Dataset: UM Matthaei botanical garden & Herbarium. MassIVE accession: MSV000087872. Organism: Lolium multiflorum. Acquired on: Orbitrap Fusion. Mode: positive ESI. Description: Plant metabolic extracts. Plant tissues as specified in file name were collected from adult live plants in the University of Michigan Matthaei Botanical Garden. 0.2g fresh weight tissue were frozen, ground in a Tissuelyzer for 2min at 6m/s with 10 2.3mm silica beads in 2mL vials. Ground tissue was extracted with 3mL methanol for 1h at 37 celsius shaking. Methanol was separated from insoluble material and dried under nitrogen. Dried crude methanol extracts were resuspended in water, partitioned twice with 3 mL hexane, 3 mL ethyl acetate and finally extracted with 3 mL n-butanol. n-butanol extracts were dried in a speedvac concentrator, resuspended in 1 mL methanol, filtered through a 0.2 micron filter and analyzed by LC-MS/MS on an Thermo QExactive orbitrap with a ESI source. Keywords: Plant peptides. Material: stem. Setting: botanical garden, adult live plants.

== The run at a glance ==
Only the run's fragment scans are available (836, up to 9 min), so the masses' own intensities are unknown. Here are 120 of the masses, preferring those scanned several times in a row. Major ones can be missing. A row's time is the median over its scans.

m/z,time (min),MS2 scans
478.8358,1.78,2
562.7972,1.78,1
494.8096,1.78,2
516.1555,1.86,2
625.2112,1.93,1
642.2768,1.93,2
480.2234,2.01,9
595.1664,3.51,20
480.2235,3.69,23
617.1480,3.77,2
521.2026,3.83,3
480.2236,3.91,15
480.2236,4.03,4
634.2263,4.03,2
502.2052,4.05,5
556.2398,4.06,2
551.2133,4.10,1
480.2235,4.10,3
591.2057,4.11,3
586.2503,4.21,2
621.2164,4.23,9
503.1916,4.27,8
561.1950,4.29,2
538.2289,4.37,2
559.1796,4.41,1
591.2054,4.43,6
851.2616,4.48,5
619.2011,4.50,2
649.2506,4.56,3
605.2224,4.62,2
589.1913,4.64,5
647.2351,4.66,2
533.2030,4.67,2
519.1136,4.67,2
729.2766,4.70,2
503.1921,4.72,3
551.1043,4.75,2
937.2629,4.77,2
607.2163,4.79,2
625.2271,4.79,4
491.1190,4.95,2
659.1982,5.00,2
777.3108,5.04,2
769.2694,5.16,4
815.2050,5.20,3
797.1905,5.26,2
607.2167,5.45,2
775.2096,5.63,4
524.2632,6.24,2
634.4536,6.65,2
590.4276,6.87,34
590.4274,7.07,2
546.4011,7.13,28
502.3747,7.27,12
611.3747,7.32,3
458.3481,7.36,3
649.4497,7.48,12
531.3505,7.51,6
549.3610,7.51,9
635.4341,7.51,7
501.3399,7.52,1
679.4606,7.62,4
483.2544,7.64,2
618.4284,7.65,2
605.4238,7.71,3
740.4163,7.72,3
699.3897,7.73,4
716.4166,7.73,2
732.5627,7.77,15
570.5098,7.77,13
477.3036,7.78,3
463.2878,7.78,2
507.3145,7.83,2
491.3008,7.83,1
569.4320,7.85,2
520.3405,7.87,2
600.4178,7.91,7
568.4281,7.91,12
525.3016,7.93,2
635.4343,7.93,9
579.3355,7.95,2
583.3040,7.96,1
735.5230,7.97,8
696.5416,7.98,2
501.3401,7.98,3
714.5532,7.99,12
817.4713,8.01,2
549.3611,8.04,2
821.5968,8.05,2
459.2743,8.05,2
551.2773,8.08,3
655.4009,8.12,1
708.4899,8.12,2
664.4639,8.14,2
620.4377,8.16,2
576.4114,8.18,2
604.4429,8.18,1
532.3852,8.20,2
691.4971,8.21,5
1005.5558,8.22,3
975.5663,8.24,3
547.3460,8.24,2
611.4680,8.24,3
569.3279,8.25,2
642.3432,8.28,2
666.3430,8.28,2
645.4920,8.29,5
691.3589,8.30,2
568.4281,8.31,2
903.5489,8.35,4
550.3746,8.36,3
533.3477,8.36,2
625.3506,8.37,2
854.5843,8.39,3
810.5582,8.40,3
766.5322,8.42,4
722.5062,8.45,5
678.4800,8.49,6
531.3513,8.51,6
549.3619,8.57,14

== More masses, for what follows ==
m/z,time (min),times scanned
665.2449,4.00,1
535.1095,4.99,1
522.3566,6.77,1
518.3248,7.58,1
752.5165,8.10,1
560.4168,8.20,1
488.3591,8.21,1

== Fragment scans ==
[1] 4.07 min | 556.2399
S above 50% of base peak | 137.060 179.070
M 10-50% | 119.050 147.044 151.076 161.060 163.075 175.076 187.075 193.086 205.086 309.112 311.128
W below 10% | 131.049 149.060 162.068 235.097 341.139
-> Tentatively COc1cc(C(OC2OC(CO)C(O)C(O)C2O)C(CO)Oc2ccc(C=CCO)cc2OC)ccc1O or a related isomer (C26H34O12, [M+NH4]+).

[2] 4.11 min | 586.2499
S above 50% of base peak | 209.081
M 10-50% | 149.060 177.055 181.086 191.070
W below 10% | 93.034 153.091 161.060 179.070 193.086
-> Tentatively Citrusin B, COc1cc(C(O)C(CO)Oc2c(OC)cc(C=CCO)cc2OC)ccc1OC1OC(CO)C(O)C(O)C1O or a related isomer (C27H36O13, [M+NH4]+).
Structure candidates for C27H36O13 [M+NH4]+, most likely first:
Citrusin B, COc1cc(C(O)C(CO)Oc2c(OC)cc(C=CCO)cc2OC)ccc1OC1OC(CO)C(O)C(O)C1O 0.30
Guaiacylglycerol beta-sinapyl ether 7-O-glucoside, COc1cc(C(OC2OC(CO)C(O)C(O)C2O)C(CO)Oc2c(OC)cc(C=CCO)cc2OC)ccc1O 0.11
COc1cc(C(O)C(CO)Oc2c(OC)cc(C=CCOC3OC(CO)C(O)C(O)C3O)cc2OC)ccc1O 0.03
not listed 0.56

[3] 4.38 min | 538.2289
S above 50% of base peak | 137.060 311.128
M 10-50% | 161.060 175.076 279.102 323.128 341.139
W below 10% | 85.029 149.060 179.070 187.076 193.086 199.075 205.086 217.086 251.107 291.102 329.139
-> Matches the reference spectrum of Dehydrodiconiferyl alcohol 4-O-beta-D-glucopyranoside. Formula C26H32O11, ion [M+NH4]+, structure COc1cc(C2Oc3c(OC)cc(C=CCO)cc3C2CO)ccc1OC1OC(CO)C(O)C(O)C1O. A positional isomer or stereoisomer could give the same spectrum.

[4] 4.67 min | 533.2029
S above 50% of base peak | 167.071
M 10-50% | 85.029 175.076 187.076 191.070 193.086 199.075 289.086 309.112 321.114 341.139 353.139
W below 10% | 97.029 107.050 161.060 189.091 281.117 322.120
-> Losses from the precursor: C6H12O6 to 353.139. Tentatively COc1cc(C2Oc3c(OC)cc(C=CCO)cc3C2COC2OC(CO)C(O)C(O)C2O)cc(OC)c1O or a related isomer (C27H34O12, [M+H-H2O]+).

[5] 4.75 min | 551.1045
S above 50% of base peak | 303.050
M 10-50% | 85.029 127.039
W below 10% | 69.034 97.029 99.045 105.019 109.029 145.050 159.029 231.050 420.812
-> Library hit: Quercetin 3-O-malonylglucoside; C24H22O15; [M+H]+; O=C(O)CC(=O)OCC1OC(Oc2c(-c3ccc(O)c(O)c3)oc3cc(O)cc(O)c3c2=O)C(O)C(O)C1O. Isomers are not excluded.

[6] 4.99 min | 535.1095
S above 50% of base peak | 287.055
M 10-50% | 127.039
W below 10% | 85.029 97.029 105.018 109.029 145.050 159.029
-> Likely UNII-Y21Y84KXUM, O=C(O)CC(=O)OCC1OC(Oc2c(-c3ccc(O)cc3)oc3cc(O)cc(O)c3c2=O)C(O)C(O)C1O or a close isomer (C24H22O14, [M+H]+). Likely class: Flavonoids.

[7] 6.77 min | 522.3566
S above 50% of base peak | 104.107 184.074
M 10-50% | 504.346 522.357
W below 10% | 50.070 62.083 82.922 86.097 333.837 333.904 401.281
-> LPC 18:1, C26H52NO7P, [M+H]+; lysophosphatidylcholine by its class-specific fragments.

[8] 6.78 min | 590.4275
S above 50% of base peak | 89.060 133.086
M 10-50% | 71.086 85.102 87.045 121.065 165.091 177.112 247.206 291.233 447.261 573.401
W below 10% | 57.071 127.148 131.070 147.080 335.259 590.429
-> Losses from the precursor: NH3 to 573.401. Tentatively CCCCCCCCCc1ccc(OCCOCCOCCOCCOCCOCCOCCOCCO)cc1 or a related isomer (C31H56O9, [M+NH4]+). Likely class: Phenol ethers.
Structure candidates for C31H56O9 [M+NH4]+, most likely first:
CCCCCCCCCc1ccc(OCCOCCOCCOCCOCCOCCOCCOCCO)cc1 0.42
CCCCCCC(C)(C)c1ccc(OCCOCCOCCOCCOCCOCCOCCOCCO)cc1 0.07
CCC(C)CCC(CC)c1ccc(OCCOCCOCCOCCOCCOCCOCCOCCO)cc1 0.03
not listed 0.48

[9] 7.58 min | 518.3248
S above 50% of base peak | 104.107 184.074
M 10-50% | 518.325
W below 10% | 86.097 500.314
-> LPC 18:3, C26H48NO7P, [M+H]+; lysophosphatidylcholine by its class-specific fragments.

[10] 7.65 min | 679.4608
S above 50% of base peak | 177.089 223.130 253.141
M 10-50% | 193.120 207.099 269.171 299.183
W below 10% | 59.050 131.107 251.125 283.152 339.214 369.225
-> [M+Na]+ of C33H68O12, probably PPG (11), CC(O)COC(C)COC(C)COC(C)COC(C)COC(C)COC(C)COC(C)COC(C)COC(C)COC(C)CO. This ion alone may not settle the call.

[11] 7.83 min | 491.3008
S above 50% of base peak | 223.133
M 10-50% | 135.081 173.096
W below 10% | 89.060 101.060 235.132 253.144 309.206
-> [M+H]+ of C28H42O7, probably CCCCOCCOCC(O)COc1ccc(C(C)(C)c2ccc(OCC(O)COC)cc2)cc1.
Structure candidates for C28H42O7 [M+H]+, most likely first:
CCCCOCCOCC(O)COc1ccc(C(C)(C)c2ccc(OCC(O)COC)cc2)cc1 0.76
not listed 0.24

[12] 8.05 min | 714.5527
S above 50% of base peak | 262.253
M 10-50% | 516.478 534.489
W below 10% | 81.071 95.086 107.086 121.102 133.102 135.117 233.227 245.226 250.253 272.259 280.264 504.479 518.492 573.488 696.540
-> Losses from the precursor: C6H12O6 to 534.489. A weak lead: HexCer 34:2;O3, C40H75NO9, [M+H]+.

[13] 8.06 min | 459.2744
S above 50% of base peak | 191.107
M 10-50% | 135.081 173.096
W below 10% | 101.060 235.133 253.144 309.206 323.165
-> [M+H]+ of C27H38O6, probably CCCCOCCOCC(O)COc1ccc(C(C)(C)c2ccc(OCC3CO3)cc2)cc1. Likely class: Benzene and substituted derivatives.
Structure candidates for C27H38O6 [M+H]+, most likely first:
CCCCOCCOCC(O)COc1ccc(C(C)(C)c2ccc(OCC3CO3)cc2)cc1 0.71
not listed 0.29

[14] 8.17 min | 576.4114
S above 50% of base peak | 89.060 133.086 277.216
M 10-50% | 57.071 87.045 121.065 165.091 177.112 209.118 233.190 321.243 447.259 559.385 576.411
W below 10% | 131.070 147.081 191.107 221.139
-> Losses from the precursor: NH3 to 559.385. [M+NH4]+ of C30H54O9; best candidate, uncertain: Anapoe-X-114, CC(C)(C)CC(C)(C)c1ccc(OCCOCCOCCOCCOCCOCCOCCOCCO)cc1.
Structure candidates for C30H54O9 [M+NH4]+, most likely first:
Anapoe-X-114, CC(C)(C)CC(C)(C)c1ccc(OCCOCCOCCOCCOCCOCCOCCOCCO)cc1 0.54
CCCCCCCCc1ccc(OCCOCCOCCOCCOCCOCCOCCOCCO)cc1 0.11
not listed 0.35

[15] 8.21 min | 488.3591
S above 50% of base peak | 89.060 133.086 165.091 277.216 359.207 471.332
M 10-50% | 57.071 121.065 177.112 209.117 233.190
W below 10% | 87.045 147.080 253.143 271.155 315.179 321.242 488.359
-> Losses from the precursor: NH3 to 471.332. [M+NH4]+ of C26H46O7, probably CC(C)(C)CC(C)(C)c1ccc(OCCOCCOCCOCCOCCOCCO)cc1.
Structure candidates for C26H46O7 [M+NH4]+, most likely first:
CC(C)(C)CC(C)(C)c1ccc(OCCOCCOCCOCCOCCOCCO)cc1 0.78
not listed 0.22

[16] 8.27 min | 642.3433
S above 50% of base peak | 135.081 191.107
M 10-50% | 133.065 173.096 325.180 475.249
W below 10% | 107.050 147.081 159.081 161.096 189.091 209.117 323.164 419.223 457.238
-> [M+NH4]+ of C39H44O7, probably CC(C)(c1ccc(OCC(O)COc2ccc(C(C)(C)c3ccc(OCC4CO4)cc3)cc2)cc1)c1ccc(OCC2CO2)cc1. Likely class: Benzene and substituted derivatives.
Structure candidates for C39H44O7 [M+NH4]+, most likely first:
CC(C)(c1ccc(OCC(O)COc2ccc(C(C)(C)c3ccc(OCC4CO4)cc3)cc2)cc1)c1ccc(OCC2CO2)cc1 0.70
not listed 0.30

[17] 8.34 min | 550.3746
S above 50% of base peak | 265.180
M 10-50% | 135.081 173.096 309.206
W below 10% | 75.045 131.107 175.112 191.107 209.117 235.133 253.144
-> [M+NH4]+ of C31H48O7; best candidate, uncertain: CCCCOCCOCC(O)COc1ccc(C(C)(C)c2ccc(OCC(O)COCCCC)cc2)cc1.
Structure candidates for C31H48O7 [M+NH4]+, most likely first:
CCCCOCCOCC(O)COc1ccc(C(C)(C)c2ccc(OCC(O)COCCCC)cc2)cc1 0.65
CC(C)COCCOCC(O)COc1ccc(C(C)(C)c2ccc(OCC(O)COCC(C)C)cc2)cc1 (in silico) 0.03
not listed 0.32

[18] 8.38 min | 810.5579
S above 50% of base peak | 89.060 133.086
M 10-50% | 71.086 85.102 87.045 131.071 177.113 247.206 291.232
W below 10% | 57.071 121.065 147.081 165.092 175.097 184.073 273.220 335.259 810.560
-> Tentatively CCCCCCCCCc1ccc(OCCOCCOCCOCCOCCOCCOCCOCCOCCOCCOCCOCCOCCO)cc1 or a related isomer (C41H76O14, [M+NH4]+).
Structure candidates for C41H76O14 [M+NH4]+, most likely first:
CCCCCCCCCc1ccc(OCCOCCOCCOCCOCCOCCOCCOCCOCCOCCOCCOCCOCCO)cc1 0.23
CCCCCCC(C)(C)c1ccc(OCCOCCOCCOCCOCCOCCOCCOCCOCCOCCOCCOCCOCCO)cc1 0.05
CCC(C)CCC(CC)c1ccc(OCCOCCOCCOCCOCCOCCOCCOCCOCCOCCOCCOCCOCCO)cc1 0.05
CCCCCC(C)(CC)c1ccc(OCCOCCOCCOCCOCCOCCOCCOCCOCCOCCOCCOCCOCCO)cc1 0.03
not listed 0.64

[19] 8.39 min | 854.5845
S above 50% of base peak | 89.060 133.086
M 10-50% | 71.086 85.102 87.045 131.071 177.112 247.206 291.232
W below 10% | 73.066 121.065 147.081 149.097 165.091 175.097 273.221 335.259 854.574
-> Tentatively CCCCCCCCCc1ccc(OCCOCCOCCOCCOCCOCCOCCOCCOCCOCCOCCOCCOCCOCCO)cc1 or a related isomer (C43H80O15, [M+NH4]+).
Structure candidates for C43H80O15 [M+NH4]+, most likely first:
CCCCCCCCCc1ccc(OCCOCCOCCOCCOCCOCCOCCOCCOCCOCCOCCOCCOCCOCCO)cc1 0.33
CCC(C)CCC(CC)c1ccc(OCCOCCOCCOCCOCCOCCOCCOCCOCCOCCOCCOCCOCCOCCO)cc1 0.06
CCCCCCC(C)(C)c1ccc(OCCOCCOCCOCCOCCOCCOCCOCCOCCOCCOCCOCCOCCOCCO)cc1 0.04
not listed 0.57

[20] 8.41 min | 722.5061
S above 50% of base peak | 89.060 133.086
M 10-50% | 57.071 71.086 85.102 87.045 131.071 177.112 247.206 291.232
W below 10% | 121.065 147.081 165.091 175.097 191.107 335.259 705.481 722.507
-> Tentatively CCCCCCCCCc1ccc(OCCOCCOCCOCCOCCOCCOCCOCCOCCOCCOCCO)cc1 or a related isomer (C37H68O12, [M+NH4]+). Likely class: Phenol ethers.
Structure candidates for C37H68O12 [M+NH4]+, most likely first:
CCCCCCCCCc1ccc(OCCOCCOCCOCCOCCOCCOCCOCCOCCOCCOCCO)cc1 0.37
CCCCCCC(C)(C)c1ccc(OCCOCCOCCOCCOCCOCCOCCOCCOCCOCCOCCO)cc1 0.11
CCC(C)CCC(CC)c1ccc(OCCOCCOCCOCCOCCOCCOCCOCCOCCOCCOCCO)cc1 0.06
not listed 0.46

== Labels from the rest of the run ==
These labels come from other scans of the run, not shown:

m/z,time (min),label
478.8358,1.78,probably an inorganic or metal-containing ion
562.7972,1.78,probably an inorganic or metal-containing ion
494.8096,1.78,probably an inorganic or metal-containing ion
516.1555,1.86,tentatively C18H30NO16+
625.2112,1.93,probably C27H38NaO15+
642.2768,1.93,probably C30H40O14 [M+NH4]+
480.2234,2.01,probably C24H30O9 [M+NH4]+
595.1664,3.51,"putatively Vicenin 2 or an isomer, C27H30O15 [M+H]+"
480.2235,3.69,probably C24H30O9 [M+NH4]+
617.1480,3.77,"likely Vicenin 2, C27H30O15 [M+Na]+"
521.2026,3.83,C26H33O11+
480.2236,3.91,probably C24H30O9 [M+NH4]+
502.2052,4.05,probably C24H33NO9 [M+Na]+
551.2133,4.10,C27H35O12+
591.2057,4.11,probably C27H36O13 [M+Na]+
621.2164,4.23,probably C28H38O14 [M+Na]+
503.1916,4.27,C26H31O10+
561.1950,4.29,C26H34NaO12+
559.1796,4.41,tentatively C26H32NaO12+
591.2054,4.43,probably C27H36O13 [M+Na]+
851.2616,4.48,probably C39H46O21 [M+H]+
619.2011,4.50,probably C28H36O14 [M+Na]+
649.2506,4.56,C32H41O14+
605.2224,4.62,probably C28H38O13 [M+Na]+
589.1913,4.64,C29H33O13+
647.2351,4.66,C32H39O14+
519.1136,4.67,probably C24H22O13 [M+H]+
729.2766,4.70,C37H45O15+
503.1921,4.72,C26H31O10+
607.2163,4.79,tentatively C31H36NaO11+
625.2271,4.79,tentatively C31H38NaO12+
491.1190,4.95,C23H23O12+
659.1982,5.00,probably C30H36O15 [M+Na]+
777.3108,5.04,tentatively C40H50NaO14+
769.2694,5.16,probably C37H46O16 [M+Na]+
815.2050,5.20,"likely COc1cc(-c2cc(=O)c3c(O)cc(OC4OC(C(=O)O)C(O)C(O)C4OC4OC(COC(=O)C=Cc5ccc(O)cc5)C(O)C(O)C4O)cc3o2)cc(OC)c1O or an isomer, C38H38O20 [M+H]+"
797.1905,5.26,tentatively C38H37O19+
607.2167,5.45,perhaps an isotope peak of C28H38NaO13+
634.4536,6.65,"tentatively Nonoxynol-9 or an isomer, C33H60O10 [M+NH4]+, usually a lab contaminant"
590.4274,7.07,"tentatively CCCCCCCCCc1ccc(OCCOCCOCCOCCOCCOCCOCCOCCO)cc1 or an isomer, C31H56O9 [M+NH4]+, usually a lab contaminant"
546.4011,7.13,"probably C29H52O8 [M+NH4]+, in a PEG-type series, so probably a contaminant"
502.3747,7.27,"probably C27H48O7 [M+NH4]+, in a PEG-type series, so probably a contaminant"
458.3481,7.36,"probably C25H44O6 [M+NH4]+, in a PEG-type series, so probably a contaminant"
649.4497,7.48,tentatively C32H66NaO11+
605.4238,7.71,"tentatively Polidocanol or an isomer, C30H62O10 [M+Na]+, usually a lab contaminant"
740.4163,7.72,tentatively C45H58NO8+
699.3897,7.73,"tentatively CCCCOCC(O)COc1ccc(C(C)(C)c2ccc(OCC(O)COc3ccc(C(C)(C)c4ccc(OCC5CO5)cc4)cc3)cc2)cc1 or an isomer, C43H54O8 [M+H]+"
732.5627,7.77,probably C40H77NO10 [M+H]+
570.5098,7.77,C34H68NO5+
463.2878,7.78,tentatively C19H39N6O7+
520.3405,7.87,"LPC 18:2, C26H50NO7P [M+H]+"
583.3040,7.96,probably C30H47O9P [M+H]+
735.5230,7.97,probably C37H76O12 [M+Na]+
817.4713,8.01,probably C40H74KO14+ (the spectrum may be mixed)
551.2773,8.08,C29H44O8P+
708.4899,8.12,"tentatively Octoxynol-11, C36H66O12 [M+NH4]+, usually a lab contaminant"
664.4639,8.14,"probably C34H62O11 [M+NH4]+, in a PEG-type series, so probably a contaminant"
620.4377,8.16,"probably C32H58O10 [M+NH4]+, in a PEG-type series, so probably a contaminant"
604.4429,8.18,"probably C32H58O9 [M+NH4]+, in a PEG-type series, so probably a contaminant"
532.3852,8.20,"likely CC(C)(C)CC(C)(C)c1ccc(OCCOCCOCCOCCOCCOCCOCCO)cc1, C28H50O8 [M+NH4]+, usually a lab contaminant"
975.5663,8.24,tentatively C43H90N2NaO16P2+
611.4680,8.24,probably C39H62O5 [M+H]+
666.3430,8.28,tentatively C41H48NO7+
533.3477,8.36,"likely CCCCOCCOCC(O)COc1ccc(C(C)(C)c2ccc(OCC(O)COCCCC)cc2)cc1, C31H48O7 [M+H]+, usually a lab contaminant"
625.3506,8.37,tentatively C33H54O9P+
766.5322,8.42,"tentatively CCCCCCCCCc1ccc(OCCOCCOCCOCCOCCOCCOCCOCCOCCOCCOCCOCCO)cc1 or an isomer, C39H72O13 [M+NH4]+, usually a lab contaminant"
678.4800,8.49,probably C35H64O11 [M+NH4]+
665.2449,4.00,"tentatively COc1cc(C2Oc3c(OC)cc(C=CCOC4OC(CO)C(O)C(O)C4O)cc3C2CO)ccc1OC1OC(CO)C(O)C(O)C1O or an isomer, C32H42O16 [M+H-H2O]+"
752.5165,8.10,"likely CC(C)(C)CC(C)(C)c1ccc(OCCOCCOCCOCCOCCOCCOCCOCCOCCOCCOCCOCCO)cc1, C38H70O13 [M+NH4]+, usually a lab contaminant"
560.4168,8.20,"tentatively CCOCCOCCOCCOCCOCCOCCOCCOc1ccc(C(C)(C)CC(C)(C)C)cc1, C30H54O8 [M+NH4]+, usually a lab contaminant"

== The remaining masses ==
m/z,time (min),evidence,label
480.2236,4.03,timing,probably [M+H]+ of the molecule that gives 502.2052 (C24H33NO9)
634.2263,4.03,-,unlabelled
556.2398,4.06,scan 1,"tentatively COc1cc(C(OC2OC(CO)C(O)C(O)C2O)C(CO)Oc2ccc(C=CCO)cc2OC)ccc1O or an isomer, C26H34O12 [M+NH4]+"
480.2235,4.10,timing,probably [M+H]+ of the molecule that gives 502.2052 (C24H33NO9)
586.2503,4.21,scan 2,"tentatively Citrusin B or an isomer, C27H36O13 [M+NH4]+"
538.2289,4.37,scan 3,"putatively Dehydrodiconiferyl alcohol 4-O-beta-D-glucopyranoside or an isomer, C26H32O11 [M+NH4]+"
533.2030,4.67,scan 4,"tentatively COc1cc(C2Oc3c(OC)cc(C=CCO)cc3C2COC2OC(CO)C(O)C(O)C2O)cc(OC)c1O or an isomer, C27H34O12 [M+H-H2O]+"
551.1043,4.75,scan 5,"putatively Quercetin 3-O-malonylglucoside or an isomer, C24H22O15 [M+H]+"
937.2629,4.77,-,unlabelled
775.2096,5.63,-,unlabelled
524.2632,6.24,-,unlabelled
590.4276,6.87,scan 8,"tentatively CCCCCCCCCc1ccc(OCCOCCOCCOCCOCCOCCOCCOCCO)cc1 or an isomer, C31H56O9 [M+NH4]+, usually a lab contaminant"
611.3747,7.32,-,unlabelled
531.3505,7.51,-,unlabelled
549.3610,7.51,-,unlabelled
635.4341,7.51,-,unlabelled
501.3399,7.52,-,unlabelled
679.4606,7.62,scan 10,"likely PPG (11), C33H68O12 [M+Na]+, usually a lab contaminant"
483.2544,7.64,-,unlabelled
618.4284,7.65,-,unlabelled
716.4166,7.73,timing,probably [M+NH4]+ of the molecule that gives 699.3897 (C43H54O8)
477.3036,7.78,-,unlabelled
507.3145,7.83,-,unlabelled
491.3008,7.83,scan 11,"likely CCCCOCCOCC(O)COc1ccc(C(C)(C)c2ccc(OCC(O)COC)cc2)cc1, C28H42O7 [M+H]+"
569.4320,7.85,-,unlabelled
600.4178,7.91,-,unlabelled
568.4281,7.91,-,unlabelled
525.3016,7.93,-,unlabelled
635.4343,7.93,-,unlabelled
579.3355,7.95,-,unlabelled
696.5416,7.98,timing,probably [M+H-H2O]+ of the molecule that gives 714.5532 (tentatively HexCer 34:2;O3)
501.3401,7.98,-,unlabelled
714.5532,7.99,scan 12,"tentatively HexCer 34:2;O3, C40H75NO9 [M+H]+"
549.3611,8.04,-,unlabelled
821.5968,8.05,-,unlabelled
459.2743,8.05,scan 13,"likely CCCCOCCOCC(O)COc1ccc(C(C)(C)c2ccc(OCC3CO3)cc2)cc1, C27H38O6 [M+H]+, usually a lab contaminant"
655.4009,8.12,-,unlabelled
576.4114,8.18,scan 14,"tentatively Anapoe-X-114, C30H54O9 [M+NH4]+, usually a lab contaminant"
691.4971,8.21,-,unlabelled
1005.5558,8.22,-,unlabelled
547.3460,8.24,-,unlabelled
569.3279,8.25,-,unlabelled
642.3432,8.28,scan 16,"likely CC(C)(c1ccc(OCC(O)COc2ccc(C(C)(C)c3ccc(OCC4CO4)cc3)cc2)cc1)c1ccc(OCC2CO2)cc1, C39H44O7 [M+NH4]+, usually a lab contaminant"
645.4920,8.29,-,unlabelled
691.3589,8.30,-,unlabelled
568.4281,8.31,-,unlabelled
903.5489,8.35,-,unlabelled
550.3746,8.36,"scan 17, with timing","probably [M+NH4]+ of the molecule that gives 533.3477 (C31H48O7), usually a lab contaminant"
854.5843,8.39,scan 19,"tentatively CCCCCCCCCc1ccc(OCCOCCOCCOCCOCCOCCOCCOCCOCCOCCOCCOCCOCCOCCO)cc1 or an isomer, C43H80O15 [M+NH4]+, usually a lab contaminant"
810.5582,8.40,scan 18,"tentatively CCCCCCCCCc1ccc(OCCOCCOCCOCCOCCOCCOCCOCCOCCOCCOCCOCCOCCO)cc1 or an isomer, C41H76O14 [M+NH4]+, usually a lab contaminant"
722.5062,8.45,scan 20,"tentatively CCCCCCCCCc1ccc(OCCOCCOCCOCCOCCOCCOCCOCCOCCOCCOCCO)cc1 or an isomer, C37H68O12 [M+NH4]+, usually a lab contaminant"
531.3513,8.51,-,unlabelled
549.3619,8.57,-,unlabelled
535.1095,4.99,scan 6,"likely UNII-Y21Y84KXUM or an isomer, C24H22O14 [M+H]+"
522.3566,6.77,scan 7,"LPC 18:1, C26H52NO7P [M+H]+"
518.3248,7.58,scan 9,"LPC 18:3, C26H48NO7P [M+H]+"
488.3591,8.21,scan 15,"likely CC(C)(C)CC(C)(C)c1ccc(OCCOCCOCCOCCOCCOCCO)cc1, C26H46O7 [M+NH4]+, usually a lab contaminant"

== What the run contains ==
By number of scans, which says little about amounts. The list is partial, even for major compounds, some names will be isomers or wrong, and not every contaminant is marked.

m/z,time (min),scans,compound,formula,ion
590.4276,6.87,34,"tentatively CCCCCCCCCc1ccc(OCCOCCOCCOCCOCCOCCOCCOCCO)cc1 or an isomer, usually a lab contaminant",C31H56O9,[M+NH4]+
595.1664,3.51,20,putatively Vicenin 2 or an isomer,C27H30O15,[M+H]+
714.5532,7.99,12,tentatively HexCer 34:2;O3,C40H75NO9,[M+H]+
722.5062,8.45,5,"tentatively CCCCCCCCCc1ccc(OCCOCCOCCOCCOCCOCCOCCOCCOCCOCCOCCO)cc1 or an isomer, usually a lab contaminant",C37H68O12,[M+NH4]+
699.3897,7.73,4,tentatively CCCCOCC(O)COc1ccc(C(C)(C)c2ccc(OCC(O)COc3ccc(C(C)(C)c4ccc(OCC5CO5)cc4)cc3)cc2)cc1 or an isomer,C43H54O8,[M+H]+
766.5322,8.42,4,"tentatively CCCCCCCCCc1ccc(OCCOCCOCCOCCOCCOCCOCCOCCOCCOCCOCCOCCO)cc1 or an isomer, usually a lab contaminant",C39H72O13,[M+NH4]+
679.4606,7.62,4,"likely PPG (11), usually a lab contaminant",C33H68O12,[M+Na]+
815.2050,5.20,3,likely COc1cc(-c2cc(=O)c3c(O)cc(OC4OC(C(=O)O)C(O)C(O)C4OC4OC(COC(=O)C=Cc5ccc(O)cc5)C(O)C(O)C4O)cc3o2)cc(OC)c1O or an isomer,C38H38O20,[M+H]+
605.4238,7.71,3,"tentatively Polidocanol or an isomer, usually a lab contaminant",C30H62O10,[M+Na]+
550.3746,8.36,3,"likely CCCCOCCOCC(O)COc1ccc(C(C)(C)c2ccc(OCC(O)COCCCC)cc2)cc1, usually a lab contaminant",C31H48O7,probably [M+NH4]+
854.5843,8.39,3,"tentatively CCCCCCCCCc1ccc(OCCOCCOCCOCCOCCOCCOCCOCCOCCOCCOCCOCCOCCOCCO)cc1 or an isomer, usually a lab contaminant",C43H80O15,[M+NH4]+
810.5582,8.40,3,"tentatively CCCCCCCCCc1ccc(OCCOCCOCCOCCOCCOCCOCCOCCOCCOCCOCCOCCOCCO)cc1 or an isomer, usually a lab contaminant",C41H76O14,[M+NH4]+
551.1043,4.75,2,putatively Quercetin 3-O-malonylglucoside or an isomer,C24H22O15,[M+H]+
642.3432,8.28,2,"likely CC(C)(c1ccc(OCC(O)COc2ccc(C(C)(C)c3ccc(OCC4CO4)cc3)cc2)cc1)c1ccc(OCC2CO2)cc1, usually a lab contaminant",C39H44O7,[M+NH4]+
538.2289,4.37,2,putatively Dehydrodiconiferyl alcohol 4-O-beta-D-glucopyranoside or an isomer,C26H32O11,[M+NH4]+
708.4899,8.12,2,"tentatively Octoxynol-11, usually a lab contaminant",C36H66O12,[M+NH4]+
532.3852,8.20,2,"likely CC(C)(C)CC(C)(C)c1ccc(OCCOCCOCCOCCOCCOCCOCCO)cc1, usually a lab contaminant",C28H50O8,[M+NH4]+
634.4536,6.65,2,"tentatively Nonoxynol-9 or an isomer, usually a lab contaminant",C33H60O10,[M+NH4]+
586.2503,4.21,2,tentatively Citrusin B or an isomer,C27H36O13,[M+NH4]+
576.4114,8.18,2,"tentatively Anapoe-X-114, usually a lab contaminant",C30H54O9,[M+NH4]+
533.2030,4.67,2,tentatively COc1cc(C2Oc3c(OC)cc(C=CCO)cc3C2COC2OC(CO)C(O)C(O)C2O)cc(OC)c1O or an isomer,C27H34O12,[M+H-H2O]+
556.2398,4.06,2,tentatively COc1cc(C(OC2OC(CO)C(O)C(O)C2O)C(CO)Oc2ccc(C=CCO)cc2OC)ccc1O or an isomer,C26H34O12,[M+NH4]+
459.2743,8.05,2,"likely CCCCOCCOCC(O)COc1ccc(C(C)(C)c2ccc(OCC3CO3)cc2)cc1, usually a lab contaminant",C27H38O6,[M+H]+
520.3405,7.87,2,LPC 18:2,C26H50NO7P,[M+H]+
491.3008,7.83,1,likely CCCCOCCOCC(O)COc1ccc(C(C)(C)c2ccc(OCC(O)COC)cc2)cc1,C28H42O7,[M+H]+
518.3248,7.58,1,LPC 18:3,C26H48NO7P,[M+H]+
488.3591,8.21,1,"likely CC(C)(C)CC(C)(C)c1ccc(OCCOCCOCCOCCOCCOCCO)cc1, usually a lab contaminant",C26H46O7,[M+NH4]+
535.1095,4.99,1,likely UNII-Y21Y84KXUM or an isomer,C24H22O14,[M+H]+
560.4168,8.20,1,"tentatively CCOCCOCCOCCOCCOCCOCCOCCOc1ccc(C(C)(C)CC(C)(C)C)cc1, usually a lab contaminant",C30H54O8,[M+NH4]+
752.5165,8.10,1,"likely CC(C)(C)CC(C)(C)c1ccc(OCCOCCOCCOCCOCCOCCOCCOCCOCCOCCOCCOCCO)cc1, usually a lab contaminant",C38H70O13,[M+NH4]+
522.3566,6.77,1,LPC 18:1,C26H52NO7P,[M+H]+
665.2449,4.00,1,tentatively COc1cc(C2Oc3c(OC)cc(C=CCOC4OC(CO)C(O)C(O)C4O)cc3C2CO)ccc1OC1OC(CO)C(O)C(O)C1O or an isomer,C32H42O16,[M+H-H2O]+